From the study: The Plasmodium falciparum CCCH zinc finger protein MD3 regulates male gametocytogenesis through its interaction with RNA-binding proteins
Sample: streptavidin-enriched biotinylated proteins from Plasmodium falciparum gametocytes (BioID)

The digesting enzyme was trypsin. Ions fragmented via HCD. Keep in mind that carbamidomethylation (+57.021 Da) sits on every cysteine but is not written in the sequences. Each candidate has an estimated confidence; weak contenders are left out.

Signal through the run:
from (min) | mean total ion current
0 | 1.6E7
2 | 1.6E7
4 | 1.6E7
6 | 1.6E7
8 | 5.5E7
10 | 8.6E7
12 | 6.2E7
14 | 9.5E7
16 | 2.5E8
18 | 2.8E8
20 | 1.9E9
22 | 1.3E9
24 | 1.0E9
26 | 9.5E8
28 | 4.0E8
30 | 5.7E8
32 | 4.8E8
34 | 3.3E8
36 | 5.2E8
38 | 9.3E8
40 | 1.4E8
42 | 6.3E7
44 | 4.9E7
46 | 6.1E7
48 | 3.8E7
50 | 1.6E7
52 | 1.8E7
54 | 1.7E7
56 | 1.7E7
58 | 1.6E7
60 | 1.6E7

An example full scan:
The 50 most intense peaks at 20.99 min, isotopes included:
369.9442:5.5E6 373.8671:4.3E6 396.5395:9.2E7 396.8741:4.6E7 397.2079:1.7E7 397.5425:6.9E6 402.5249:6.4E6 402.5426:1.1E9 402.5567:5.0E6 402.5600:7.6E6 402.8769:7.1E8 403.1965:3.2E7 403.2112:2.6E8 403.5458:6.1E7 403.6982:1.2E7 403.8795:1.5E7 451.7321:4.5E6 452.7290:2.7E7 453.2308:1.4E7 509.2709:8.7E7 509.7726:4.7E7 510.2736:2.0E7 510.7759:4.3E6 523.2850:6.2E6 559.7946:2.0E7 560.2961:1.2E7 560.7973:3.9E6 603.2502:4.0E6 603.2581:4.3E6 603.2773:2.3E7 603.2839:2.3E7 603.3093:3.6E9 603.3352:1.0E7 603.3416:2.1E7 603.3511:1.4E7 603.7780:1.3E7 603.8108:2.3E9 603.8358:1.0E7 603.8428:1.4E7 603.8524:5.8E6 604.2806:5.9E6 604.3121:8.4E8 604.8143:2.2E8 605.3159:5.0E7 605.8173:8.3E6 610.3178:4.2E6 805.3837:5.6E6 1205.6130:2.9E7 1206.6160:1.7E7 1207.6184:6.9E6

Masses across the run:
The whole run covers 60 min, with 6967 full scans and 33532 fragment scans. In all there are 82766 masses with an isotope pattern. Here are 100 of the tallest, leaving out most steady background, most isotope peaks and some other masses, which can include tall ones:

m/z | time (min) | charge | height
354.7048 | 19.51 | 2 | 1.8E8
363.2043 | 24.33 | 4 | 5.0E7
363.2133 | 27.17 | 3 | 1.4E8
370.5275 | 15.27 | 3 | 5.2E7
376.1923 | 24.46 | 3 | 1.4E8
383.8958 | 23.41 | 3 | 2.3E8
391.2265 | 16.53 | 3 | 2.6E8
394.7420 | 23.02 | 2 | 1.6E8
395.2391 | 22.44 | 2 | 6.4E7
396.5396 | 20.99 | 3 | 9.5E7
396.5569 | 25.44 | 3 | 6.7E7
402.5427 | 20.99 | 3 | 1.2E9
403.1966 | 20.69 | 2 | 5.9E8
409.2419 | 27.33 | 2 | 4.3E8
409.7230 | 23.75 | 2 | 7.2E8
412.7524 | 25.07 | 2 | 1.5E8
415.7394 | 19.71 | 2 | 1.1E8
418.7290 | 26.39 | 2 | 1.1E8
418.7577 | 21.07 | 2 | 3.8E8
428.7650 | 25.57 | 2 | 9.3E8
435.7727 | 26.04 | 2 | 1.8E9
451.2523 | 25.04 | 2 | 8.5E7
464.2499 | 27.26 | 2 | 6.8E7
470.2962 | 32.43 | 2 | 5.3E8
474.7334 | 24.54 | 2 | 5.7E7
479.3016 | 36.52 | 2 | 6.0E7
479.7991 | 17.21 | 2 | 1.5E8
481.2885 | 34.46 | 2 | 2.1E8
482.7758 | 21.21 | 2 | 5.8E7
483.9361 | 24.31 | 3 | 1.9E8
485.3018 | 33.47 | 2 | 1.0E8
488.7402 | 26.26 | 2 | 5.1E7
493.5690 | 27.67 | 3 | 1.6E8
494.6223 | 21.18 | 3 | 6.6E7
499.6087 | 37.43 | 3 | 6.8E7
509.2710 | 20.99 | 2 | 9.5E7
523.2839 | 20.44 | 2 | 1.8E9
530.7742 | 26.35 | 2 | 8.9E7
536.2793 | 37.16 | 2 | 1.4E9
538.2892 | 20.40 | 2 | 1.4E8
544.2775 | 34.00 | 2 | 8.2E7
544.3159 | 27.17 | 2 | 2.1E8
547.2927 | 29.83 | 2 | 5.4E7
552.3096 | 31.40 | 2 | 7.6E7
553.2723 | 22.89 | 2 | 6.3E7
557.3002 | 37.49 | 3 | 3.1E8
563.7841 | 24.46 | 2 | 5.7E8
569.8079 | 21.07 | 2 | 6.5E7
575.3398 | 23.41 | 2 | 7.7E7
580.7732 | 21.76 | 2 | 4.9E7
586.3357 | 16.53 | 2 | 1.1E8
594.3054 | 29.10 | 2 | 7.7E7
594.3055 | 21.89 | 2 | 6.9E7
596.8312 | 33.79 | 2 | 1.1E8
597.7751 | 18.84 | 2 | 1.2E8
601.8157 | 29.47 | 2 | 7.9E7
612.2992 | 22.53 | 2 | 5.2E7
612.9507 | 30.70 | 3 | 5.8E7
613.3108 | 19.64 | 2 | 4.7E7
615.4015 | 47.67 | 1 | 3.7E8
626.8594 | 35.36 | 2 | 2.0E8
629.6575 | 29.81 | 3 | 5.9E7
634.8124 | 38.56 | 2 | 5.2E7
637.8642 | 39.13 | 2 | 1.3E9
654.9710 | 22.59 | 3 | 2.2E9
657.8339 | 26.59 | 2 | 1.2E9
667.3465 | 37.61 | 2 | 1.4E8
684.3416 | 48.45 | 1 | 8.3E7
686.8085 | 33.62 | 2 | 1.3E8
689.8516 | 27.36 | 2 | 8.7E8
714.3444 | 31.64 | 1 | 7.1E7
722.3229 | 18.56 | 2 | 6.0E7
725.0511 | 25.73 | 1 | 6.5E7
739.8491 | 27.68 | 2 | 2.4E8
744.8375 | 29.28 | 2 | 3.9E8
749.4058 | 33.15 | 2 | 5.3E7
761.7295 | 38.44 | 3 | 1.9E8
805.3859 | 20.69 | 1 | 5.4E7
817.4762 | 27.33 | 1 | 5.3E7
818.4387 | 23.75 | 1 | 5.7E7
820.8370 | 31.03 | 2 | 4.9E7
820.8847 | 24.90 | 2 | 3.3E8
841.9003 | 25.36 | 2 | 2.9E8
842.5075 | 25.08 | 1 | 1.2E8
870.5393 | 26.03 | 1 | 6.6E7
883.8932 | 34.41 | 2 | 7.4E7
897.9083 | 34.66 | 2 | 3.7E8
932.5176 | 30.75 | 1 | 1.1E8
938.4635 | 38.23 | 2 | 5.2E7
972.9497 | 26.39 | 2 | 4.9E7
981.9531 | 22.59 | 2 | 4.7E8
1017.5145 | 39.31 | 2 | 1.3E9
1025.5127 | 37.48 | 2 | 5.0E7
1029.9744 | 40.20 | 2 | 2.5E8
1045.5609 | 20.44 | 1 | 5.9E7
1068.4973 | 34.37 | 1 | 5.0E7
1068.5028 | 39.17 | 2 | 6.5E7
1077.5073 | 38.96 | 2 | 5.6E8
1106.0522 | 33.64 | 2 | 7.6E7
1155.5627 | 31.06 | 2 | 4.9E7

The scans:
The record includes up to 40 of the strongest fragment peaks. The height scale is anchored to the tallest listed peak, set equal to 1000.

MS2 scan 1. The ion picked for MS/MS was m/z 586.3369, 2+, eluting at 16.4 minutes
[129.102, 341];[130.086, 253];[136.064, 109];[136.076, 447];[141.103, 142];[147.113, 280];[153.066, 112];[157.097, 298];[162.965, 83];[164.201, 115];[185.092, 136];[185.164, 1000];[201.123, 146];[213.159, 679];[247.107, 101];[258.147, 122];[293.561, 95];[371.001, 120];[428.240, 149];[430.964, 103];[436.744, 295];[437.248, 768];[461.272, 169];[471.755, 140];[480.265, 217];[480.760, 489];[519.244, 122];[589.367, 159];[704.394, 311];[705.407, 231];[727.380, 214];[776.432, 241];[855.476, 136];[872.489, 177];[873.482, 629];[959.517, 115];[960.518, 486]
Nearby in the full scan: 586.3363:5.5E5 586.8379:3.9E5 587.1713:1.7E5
Candidates:
1. VLSPADKTNVK, firm
Assigned peaks: 185.164: a(2); 213.159: b(2); 129.102: y(1)-H2O; 704.394: y(6); 157.097: internal-SP-CO; 436.744: y(8)²⁺; 147.113: y(1); 130.086: y(1)-NH3; 480.265: y(9)²⁺; 872.489: y(8); 461.272: y(4); 589.367: y(5); 201.123: internal-LS; 185.092: internal-SP; 959.517: y(9)

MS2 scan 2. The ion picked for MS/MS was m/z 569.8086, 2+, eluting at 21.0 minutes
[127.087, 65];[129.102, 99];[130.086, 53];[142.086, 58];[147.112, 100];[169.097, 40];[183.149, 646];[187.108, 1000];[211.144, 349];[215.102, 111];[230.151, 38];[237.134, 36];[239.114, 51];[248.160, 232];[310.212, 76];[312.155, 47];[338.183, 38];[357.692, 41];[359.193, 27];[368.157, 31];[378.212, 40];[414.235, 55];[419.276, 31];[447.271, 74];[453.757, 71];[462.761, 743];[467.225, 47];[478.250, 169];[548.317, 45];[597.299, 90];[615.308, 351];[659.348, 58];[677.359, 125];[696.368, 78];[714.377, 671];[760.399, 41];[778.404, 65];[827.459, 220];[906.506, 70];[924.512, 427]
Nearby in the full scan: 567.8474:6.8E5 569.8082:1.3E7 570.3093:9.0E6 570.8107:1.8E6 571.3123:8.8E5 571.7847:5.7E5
Candidates:
1. DVPIVHTETK, firm
Assigned peaks: 187.108: a(2); 462.761: y(8)²⁺; 714.377: y(6); 183.149: internal-PI-CO; 924.512: y(8); 615.308: y(5); 211.144: internal-PI; 248.160: y(2); 827.459: y(7); 478.250: y(4); 677.359: internal-PIVHTE; 215.102: b(2); 147.112: y(1); 129.102: y(1)-H2O; 597.299: y(5)-H2O; 696.368: y(6)-H2O; 310.212: internal-VPI; 447.271: internal-PIVH; 453.757: y(8)-H2O²⁺; 906.506: y(8)-H2O; 414.235: y(7)²⁺; 130.086: y(1)-NH3; 239.114: internal-HT; 312.155: b(3); 467.225: internal-VHTE; 548.317: internal-PIVHT; 357.692: y(6)²⁺; 230.151: y(2)-H2O; 338.183: internal-VHT; 237.134: internal-VH; 368.157: internal-HTE; 359.193: y(3)-H2O

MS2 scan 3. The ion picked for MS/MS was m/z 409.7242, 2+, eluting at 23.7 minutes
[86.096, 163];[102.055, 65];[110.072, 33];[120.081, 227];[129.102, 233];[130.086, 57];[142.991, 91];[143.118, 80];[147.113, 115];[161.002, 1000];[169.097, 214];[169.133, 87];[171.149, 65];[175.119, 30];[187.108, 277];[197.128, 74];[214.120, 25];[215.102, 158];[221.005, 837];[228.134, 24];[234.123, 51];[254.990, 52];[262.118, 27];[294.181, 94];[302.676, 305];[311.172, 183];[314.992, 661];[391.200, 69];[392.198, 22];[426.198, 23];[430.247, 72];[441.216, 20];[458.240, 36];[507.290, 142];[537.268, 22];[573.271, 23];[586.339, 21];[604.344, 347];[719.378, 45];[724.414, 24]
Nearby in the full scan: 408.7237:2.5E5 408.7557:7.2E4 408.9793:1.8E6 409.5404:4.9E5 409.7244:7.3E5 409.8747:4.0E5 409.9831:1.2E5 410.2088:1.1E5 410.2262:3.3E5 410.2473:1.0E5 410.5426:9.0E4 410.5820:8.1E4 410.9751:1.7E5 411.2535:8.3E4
Candidates:
1. VDPVNFK, firm
Assigned peaks: 604.344: y(5); 302.676: y(5)²⁺; 187.108: a(2); 129.102: y(1)-H2O; 120.081: immonium F; 311.172: internal-PVN; 215.102: b(2); 507.290: y(4); 147.113: y(1); 294.181: y(2); 391.200: y(3)-NH3; 130.086: y(1)-NH3; 719.378: y(6); 458.240: internal-PVNF; 426.198: internal-DPVN

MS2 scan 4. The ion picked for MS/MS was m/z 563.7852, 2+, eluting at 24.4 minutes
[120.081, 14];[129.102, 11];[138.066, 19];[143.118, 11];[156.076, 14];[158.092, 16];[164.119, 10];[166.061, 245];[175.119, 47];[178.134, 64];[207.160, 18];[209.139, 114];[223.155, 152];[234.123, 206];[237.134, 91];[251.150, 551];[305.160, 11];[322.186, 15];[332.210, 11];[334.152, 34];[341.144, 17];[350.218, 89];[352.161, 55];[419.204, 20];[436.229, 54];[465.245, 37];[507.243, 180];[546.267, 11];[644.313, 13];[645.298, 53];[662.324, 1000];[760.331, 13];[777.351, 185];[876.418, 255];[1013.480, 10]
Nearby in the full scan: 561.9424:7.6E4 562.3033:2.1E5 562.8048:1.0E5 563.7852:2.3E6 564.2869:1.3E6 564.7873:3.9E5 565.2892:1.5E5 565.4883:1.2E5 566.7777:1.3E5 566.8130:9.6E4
Candidates:
1. LHVDPENFR, firm
Assigned peaks: 662.324: y(5); 251.150: b(2); 876.418: y(7); 777.351: y(6); 507.243: y(8)²⁺; 223.155: a(2); 209.139: internal-HV-CO; 237.134: internal-HV; 350.218: b(3); 352.161: internal-HVD; 436.229: y(3); 645.298: y(5)-NH3; 175.119: y(1); 465.245: b(4); 419.204: y(3)-NH3; 341.144: internal-PEN; 158.092: y(1)-NH3; 322.186: y(2); 120.081: immonium F; 760.331: y(6)-NH3; 644.313: y(5)-H2O; 332.210: b(3)-H2O; 305.160: y(2)-NH3; 1013.480: y(8)

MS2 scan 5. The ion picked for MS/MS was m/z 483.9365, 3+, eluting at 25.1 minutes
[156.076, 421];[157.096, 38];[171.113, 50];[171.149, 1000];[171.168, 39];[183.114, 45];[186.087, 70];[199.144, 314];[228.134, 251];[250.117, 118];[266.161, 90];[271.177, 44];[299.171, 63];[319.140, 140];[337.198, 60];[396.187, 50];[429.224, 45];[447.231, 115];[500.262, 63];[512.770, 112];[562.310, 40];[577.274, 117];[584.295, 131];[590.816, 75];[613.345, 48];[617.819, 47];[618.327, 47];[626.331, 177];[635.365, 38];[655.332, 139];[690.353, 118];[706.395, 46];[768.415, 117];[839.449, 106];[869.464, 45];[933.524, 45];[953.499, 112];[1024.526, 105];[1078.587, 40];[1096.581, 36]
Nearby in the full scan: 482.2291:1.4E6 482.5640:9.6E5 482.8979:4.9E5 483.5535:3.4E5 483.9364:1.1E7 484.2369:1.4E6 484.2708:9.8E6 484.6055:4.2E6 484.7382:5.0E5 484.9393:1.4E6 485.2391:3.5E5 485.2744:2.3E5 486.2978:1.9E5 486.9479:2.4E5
Candidates:
1. VVAGVANALAHKYH, firm
Assigned peaks: 171.149: a(2); 156.076: y(1); 199.144: b(2); 228.134: internal-VAG; 626.331: y(12)²⁺; 319.140: y(2); 655.332: y(5); 584.295: y(4); 768.415: y(6); 447.231: y(3); 512.770: y(9)²⁺; 953.499: y(8); 839.449: y(7); 1024.526: y(9); 266.161: internal-HK; 590.816: y(11)²⁺; 186.087: internal-AN; 500.262: internal-AHKY; 299.171: internal-NAL; 337.198: internal-AHK; 171.113: internal-VA; 617.819: y(12)-NH3²⁺; 429.224: y(3)-H2O; 562.310: y(10)²⁺; 157.096: internal-GV

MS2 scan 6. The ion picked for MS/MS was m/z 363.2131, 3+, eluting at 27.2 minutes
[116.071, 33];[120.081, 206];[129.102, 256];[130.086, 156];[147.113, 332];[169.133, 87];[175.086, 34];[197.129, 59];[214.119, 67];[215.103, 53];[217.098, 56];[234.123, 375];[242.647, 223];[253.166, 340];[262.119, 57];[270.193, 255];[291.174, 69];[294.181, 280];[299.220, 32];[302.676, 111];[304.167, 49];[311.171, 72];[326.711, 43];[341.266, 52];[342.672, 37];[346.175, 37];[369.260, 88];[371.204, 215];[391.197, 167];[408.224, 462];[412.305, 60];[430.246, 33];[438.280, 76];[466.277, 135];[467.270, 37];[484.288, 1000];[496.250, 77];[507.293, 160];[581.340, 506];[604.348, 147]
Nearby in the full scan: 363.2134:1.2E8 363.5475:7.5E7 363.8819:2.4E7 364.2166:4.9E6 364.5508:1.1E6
Against scan 3, this peptide measures about 269.18 Da heavier. Shared peaks include that scan's y(1), y(2), y(4), y(5) and y(5)²⁺. Shifted by that mass: that scan's b(2) to 484.288 (b(4) here).
Candidates:
1. LRVDPVNFK, firm
Assigned peaks: 484.288: b(4); 581.340: b(5); 408.224: y(3); 234.123: internal-NF-CO; 253.166: b(2)-NH3; 147.113: y(1); 294.181: y(2); 129.102: y(1)-H2O; 270.193: b(2); 242.647: b(4)²⁺; 371.204: internal-RVD; 120.081: immonium F; 391.197: y(3)-NH3; 507.293: y(4); 130.086: y(1)-NH3; 604.348: y(5); 466.277: b(4)-H2O; 302.676: y(5)²⁺; 369.260: b(3); 169.133: internal-PV-CO; 311.171: internal-PVN; 291.174: b(5)²⁺; 214.119: internal-VN; 197.129: internal-PV; 262.119: internal-NF; 215.103: internal-VD; 341.266: a(3)

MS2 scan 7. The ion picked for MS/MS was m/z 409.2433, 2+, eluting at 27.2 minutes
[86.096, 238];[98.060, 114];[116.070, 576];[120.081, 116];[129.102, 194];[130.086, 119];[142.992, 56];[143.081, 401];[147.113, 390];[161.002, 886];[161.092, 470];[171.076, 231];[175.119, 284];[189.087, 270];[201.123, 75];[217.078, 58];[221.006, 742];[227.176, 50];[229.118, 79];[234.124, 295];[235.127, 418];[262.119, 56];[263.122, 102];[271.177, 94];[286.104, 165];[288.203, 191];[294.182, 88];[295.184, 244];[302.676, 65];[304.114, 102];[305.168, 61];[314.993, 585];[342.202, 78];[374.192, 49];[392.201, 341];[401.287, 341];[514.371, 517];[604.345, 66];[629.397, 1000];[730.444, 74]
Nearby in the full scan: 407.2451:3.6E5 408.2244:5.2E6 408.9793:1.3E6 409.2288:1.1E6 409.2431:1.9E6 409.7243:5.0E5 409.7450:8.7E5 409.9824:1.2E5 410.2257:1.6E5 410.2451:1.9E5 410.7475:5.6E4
Candidates:
1. STDLLIR, firm
Assigned peaks: 629.397: y(5); 514.371: y(4); 161.092: a(2); 401.287: y(3); 175.119: y(1); 189.087: b(2); 86.096: immonium L/I; 171.076: b(2)-H2O; 288.203: y(2); 286.104: b(3)-H2O; 304.114: b(3); 271.177: y(2)-NH3; 342.202: internal-DLL; 730.444: y(6)

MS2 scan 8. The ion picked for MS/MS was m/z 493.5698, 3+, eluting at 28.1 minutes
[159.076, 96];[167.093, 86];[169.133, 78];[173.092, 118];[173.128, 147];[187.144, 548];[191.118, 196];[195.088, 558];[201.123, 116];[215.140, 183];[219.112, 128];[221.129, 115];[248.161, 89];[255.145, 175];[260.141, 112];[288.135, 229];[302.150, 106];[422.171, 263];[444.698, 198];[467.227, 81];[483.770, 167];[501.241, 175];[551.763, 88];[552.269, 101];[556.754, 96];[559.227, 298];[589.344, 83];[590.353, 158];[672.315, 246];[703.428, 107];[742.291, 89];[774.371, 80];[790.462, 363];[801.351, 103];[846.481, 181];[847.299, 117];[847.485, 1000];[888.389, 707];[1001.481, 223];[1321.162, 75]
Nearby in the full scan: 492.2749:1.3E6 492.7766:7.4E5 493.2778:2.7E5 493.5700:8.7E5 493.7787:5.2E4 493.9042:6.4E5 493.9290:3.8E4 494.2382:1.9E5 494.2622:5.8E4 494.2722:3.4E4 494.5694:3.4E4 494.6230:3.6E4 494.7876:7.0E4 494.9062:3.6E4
Candidates:
1. GTFATLSELHCDK, firm
Assigned peaks: 888.389: y(7); 559.227: y(4); 422.171: y(3); 672.315: y(5); 288.135: b(3)-H2O; 1001.481: y(8); 444.698: y(7)²⁺; 501.241: y(8)²⁺; 801.351: y(6); 552.269: y(9)²⁺ iso1; 159.076: b(2); 551.763: y(9)²⁺; 467.227: internal-SELH

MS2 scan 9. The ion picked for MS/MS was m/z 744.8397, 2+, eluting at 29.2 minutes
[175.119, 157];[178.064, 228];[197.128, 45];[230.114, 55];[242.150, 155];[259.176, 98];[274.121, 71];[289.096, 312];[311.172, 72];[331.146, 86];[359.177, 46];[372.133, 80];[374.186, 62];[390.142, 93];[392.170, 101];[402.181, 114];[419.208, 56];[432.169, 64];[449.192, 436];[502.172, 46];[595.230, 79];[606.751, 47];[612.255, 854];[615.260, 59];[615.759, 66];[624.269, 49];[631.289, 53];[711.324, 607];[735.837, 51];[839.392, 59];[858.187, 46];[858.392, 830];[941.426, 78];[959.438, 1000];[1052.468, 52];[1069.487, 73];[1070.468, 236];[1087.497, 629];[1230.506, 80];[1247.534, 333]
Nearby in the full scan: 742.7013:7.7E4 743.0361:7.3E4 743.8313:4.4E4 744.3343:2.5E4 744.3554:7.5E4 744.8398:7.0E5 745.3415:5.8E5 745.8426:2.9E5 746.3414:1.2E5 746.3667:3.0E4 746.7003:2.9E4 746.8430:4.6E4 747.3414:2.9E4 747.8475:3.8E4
Candidates:
1. AGLCQTFVYGGCR, firm
Assigned peaks: 959.438: y(8); 612.255: y(5); 858.392: y(7); 1087.497: y(9); 711.324: y(6); 449.192: y(4); 1247.534: y(10); 289.096: internal-CQ; 1070.468: y(9)-NH3; 175.119: y(1); 242.150: b(3); 402.181: b(4); 392.170: y(3); 390.142: internal-CQT; 331.146: internal-GLC; 1230.506: y(10)-NH3; 372.133: internal-CQT-H2O; 595.230: y(5)-NH3; 941.426: y(8)-H2O; 1069.487: y(9)-H2O; 274.121: internal-LC; 615.759: y(10)-NH3²⁺; 432.169: y(4)-NH3; 374.186: a(4); 615.260: y(10)-H2O²⁺; 230.114: internal-QT; 631.289: b(6); 735.837: precursor-H2O²⁺; 624.269: y(10)²⁺

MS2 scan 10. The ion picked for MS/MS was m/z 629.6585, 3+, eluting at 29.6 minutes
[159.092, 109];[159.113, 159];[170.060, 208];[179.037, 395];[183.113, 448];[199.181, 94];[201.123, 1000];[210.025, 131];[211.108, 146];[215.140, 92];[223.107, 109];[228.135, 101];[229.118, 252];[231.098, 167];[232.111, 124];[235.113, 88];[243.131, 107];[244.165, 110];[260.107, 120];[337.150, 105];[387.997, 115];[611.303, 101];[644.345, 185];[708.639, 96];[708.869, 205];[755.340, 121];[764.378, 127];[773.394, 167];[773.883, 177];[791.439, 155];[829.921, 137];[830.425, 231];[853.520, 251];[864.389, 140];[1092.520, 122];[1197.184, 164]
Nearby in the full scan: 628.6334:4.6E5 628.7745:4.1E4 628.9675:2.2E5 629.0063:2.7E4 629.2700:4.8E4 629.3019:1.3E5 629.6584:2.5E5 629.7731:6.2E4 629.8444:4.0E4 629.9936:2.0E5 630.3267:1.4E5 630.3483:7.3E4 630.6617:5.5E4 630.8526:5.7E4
Candidates:
1. EVLEEARPGDNIGFNVK, good
Assigned peaks: 201.123: a(2); 229.118: b(2); 830.425: y(15)²⁺ iso1; 708.869: y(13)²⁺; 644.345: y(12)²⁺; 773.394: y(14)²⁺; 791.439: y(7); 211.108: b(2)-H2O; 829.921: y(15)²⁺; 764.378: b(14)²⁺

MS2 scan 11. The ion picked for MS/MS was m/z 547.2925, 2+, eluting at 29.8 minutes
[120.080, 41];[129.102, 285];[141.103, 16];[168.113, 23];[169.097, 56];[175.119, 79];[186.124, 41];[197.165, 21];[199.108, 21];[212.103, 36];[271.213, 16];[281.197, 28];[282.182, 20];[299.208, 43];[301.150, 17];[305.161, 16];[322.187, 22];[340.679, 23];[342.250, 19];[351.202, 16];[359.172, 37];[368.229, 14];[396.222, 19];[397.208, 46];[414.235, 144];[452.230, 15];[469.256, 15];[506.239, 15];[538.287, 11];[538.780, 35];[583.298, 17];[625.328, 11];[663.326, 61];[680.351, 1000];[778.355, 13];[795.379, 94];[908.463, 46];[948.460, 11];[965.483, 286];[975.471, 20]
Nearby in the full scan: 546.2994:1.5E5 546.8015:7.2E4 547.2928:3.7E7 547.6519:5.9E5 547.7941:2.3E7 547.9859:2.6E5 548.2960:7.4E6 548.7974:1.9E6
Candidates:
1. KGLDPNFFR, firm
Assigned peaks: 680.351: y(5); 965.483: y(8); 414.235: b(4); 795.379: y(6); 175.119: y(1); 663.326: y(5)-NH3; 169.097: b(2)-NH3; 397.208: b(4)-NH3; 908.463: y(7); 299.208: b(3); 186.124: b(2); 120.080: immonium F; 359.172: internal-PNF; 212.103: internal-PN; 538.780: precursor-NH3²⁺; 281.197: b(3)-H2O; 168.113: b(2)-H2O; 340.679: y(5)²⁺; 322.187: y(2); 199.108: b(4)-NH3²⁺; 282.182: b(3)-NH3; 396.222: b(4)-H2O; 583.298: y(4); 305.161: y(2)-NH3; 271.213: a(3); 452.230: y(3)-NH3; 506.239: internal-PNFF; 469.256: y(3); 778.355: y(6)-NH3; 538.287: precursor-H2O²⁺; 625.328: b(6); 948.460: y(8)-NH3

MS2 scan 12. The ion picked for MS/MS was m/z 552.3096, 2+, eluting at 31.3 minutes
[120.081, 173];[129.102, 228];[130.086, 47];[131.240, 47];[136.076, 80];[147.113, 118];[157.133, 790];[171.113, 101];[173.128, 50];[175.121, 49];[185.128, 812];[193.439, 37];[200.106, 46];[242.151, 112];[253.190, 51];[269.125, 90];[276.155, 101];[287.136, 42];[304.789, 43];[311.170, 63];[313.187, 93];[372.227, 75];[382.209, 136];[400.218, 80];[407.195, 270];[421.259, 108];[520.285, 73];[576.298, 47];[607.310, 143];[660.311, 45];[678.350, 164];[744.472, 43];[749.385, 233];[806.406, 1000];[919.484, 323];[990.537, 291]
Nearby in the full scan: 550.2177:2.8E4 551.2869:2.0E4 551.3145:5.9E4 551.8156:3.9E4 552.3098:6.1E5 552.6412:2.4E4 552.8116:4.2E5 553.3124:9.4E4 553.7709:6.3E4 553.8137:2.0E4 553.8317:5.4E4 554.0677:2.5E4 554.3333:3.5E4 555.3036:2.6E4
Candidates:
1. IAIGAASIMEK, firm
Assigned peaks: 806.406: y(8); 185.128: b(2); 157.133: a(2); 919.484: y(9); 407.195: y(3); 749.385: y(7); 129.102: y(1)-H2O; 678.350: y(6); 607.310: y(5); 147.113: y(1); 242.151: internal-AIG; 276.155: y(2); 171.113: internal-IG; 313.187: internal-AIGA; 520.285: y(4); 130.086: y(1)-NH3; 287.136: internal-GAAS

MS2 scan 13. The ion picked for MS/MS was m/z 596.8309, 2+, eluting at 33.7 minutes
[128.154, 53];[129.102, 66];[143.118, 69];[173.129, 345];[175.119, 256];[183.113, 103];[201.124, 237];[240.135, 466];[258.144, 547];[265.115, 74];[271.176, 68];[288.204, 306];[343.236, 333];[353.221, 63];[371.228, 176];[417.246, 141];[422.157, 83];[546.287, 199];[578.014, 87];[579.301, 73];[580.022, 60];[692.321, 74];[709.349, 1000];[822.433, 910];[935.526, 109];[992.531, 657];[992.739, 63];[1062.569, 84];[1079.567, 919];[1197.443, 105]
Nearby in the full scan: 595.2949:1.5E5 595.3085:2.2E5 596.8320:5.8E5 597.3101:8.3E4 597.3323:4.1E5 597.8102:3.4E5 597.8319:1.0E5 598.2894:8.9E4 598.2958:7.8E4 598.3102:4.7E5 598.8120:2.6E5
Candidates:
1. ISGLIYEEIR, firm
Assigned peaks: 709.349: y(5); 1079.567: y(9); 822.433: y(6); 992.531: y(8); 258.144: b(3); 240.135: b(3)-H2O; 173.129: a(2); 343.236: a(4); 288.204: y(2); 175.119: y(1); 201.124: b(2); 546.287: y(4); 371.228: b(4); 417.246: y(3); 935.526: y(7); 183.113: b(2)-H2O; 422.157: internal-YEE; 692.321: y(5)-NH3; 271.176: y(2)-NH3; 353.221: b(4)-H2O

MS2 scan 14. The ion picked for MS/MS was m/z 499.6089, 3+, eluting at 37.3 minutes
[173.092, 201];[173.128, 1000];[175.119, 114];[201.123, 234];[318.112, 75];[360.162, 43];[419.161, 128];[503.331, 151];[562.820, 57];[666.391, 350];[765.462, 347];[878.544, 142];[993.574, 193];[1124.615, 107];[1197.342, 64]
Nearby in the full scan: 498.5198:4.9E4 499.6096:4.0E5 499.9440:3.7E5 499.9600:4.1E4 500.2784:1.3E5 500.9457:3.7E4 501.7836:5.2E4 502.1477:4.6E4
Candidates:
1. TVTAMDIVYSLKR, firm
Assigned peaks: 173.128: a(2); 666.391: y(5); 765.462: y(6); 201.123: b(2); 173.092: internal-TA; 993.574: y(8); 503.331: y(4); 878.544: y(7); 419.161: internal-TAMD; 175.119: y(1); 1124.615: y(9); 318.112: internal-AMD; 562.820: y(9)²⁺; 360.162: internal-MDI

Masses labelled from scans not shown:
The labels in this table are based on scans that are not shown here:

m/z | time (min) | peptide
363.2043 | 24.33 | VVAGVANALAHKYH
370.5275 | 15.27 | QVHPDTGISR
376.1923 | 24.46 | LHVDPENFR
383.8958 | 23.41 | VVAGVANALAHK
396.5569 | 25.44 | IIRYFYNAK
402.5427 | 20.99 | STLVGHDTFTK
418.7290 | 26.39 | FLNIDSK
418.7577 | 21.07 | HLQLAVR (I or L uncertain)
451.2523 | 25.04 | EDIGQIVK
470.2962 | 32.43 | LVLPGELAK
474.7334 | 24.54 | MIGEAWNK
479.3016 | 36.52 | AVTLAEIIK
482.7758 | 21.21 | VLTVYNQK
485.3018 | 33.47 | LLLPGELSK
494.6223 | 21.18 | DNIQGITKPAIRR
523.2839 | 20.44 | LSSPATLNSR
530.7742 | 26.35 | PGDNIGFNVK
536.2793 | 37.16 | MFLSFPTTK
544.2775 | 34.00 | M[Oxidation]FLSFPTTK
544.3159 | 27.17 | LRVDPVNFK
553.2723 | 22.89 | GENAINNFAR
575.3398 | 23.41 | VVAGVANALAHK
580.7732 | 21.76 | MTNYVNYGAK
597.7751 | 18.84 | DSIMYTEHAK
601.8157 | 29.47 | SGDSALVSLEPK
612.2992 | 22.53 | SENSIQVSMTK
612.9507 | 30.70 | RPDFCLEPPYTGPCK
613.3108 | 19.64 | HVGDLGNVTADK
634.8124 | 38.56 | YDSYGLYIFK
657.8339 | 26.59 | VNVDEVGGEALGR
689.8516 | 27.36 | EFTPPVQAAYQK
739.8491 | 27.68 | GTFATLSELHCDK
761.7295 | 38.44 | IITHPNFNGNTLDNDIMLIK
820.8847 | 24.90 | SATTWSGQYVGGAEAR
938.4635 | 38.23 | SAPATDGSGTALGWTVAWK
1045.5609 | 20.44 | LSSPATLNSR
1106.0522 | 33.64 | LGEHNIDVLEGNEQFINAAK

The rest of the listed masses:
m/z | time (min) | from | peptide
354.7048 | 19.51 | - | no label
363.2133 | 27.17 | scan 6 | LRVDPVNFK
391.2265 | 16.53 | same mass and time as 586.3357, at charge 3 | VLSPADKTNVK
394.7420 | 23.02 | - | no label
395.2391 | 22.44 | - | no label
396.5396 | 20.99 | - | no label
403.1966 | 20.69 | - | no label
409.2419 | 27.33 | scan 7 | STDLLIR
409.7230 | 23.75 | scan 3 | VDPVNFK
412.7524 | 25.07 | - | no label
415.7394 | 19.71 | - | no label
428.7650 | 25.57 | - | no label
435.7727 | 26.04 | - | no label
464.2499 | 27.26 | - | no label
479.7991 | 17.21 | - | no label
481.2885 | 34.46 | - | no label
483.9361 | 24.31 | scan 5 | VVAGVANALAHKYH
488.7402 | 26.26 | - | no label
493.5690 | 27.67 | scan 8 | GTFATLSELHCDK
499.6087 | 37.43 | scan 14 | TVTAMDIVYSLKR
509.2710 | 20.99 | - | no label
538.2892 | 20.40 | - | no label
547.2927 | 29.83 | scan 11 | KGLDPNFFR
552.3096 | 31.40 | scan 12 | IAIGAASIMEK
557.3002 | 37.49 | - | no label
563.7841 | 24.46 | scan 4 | LHVDPENFR
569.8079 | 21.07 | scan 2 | DVPIVHTETK
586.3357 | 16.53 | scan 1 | VLSPADKTNVK
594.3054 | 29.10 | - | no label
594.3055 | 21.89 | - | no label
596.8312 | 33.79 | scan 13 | ISGLIYEEIR
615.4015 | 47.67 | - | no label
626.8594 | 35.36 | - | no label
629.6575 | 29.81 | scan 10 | EVLEEARPGDNIGFNVK
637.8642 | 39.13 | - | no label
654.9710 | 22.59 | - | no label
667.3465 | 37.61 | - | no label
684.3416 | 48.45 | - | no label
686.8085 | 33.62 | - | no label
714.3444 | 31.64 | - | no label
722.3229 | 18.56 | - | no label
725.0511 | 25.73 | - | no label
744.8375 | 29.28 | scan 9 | AGLCQTFVYGGCR
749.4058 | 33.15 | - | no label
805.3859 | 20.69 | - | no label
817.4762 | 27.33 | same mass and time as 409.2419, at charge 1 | STDLLIR
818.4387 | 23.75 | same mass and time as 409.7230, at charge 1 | VDPVNFK
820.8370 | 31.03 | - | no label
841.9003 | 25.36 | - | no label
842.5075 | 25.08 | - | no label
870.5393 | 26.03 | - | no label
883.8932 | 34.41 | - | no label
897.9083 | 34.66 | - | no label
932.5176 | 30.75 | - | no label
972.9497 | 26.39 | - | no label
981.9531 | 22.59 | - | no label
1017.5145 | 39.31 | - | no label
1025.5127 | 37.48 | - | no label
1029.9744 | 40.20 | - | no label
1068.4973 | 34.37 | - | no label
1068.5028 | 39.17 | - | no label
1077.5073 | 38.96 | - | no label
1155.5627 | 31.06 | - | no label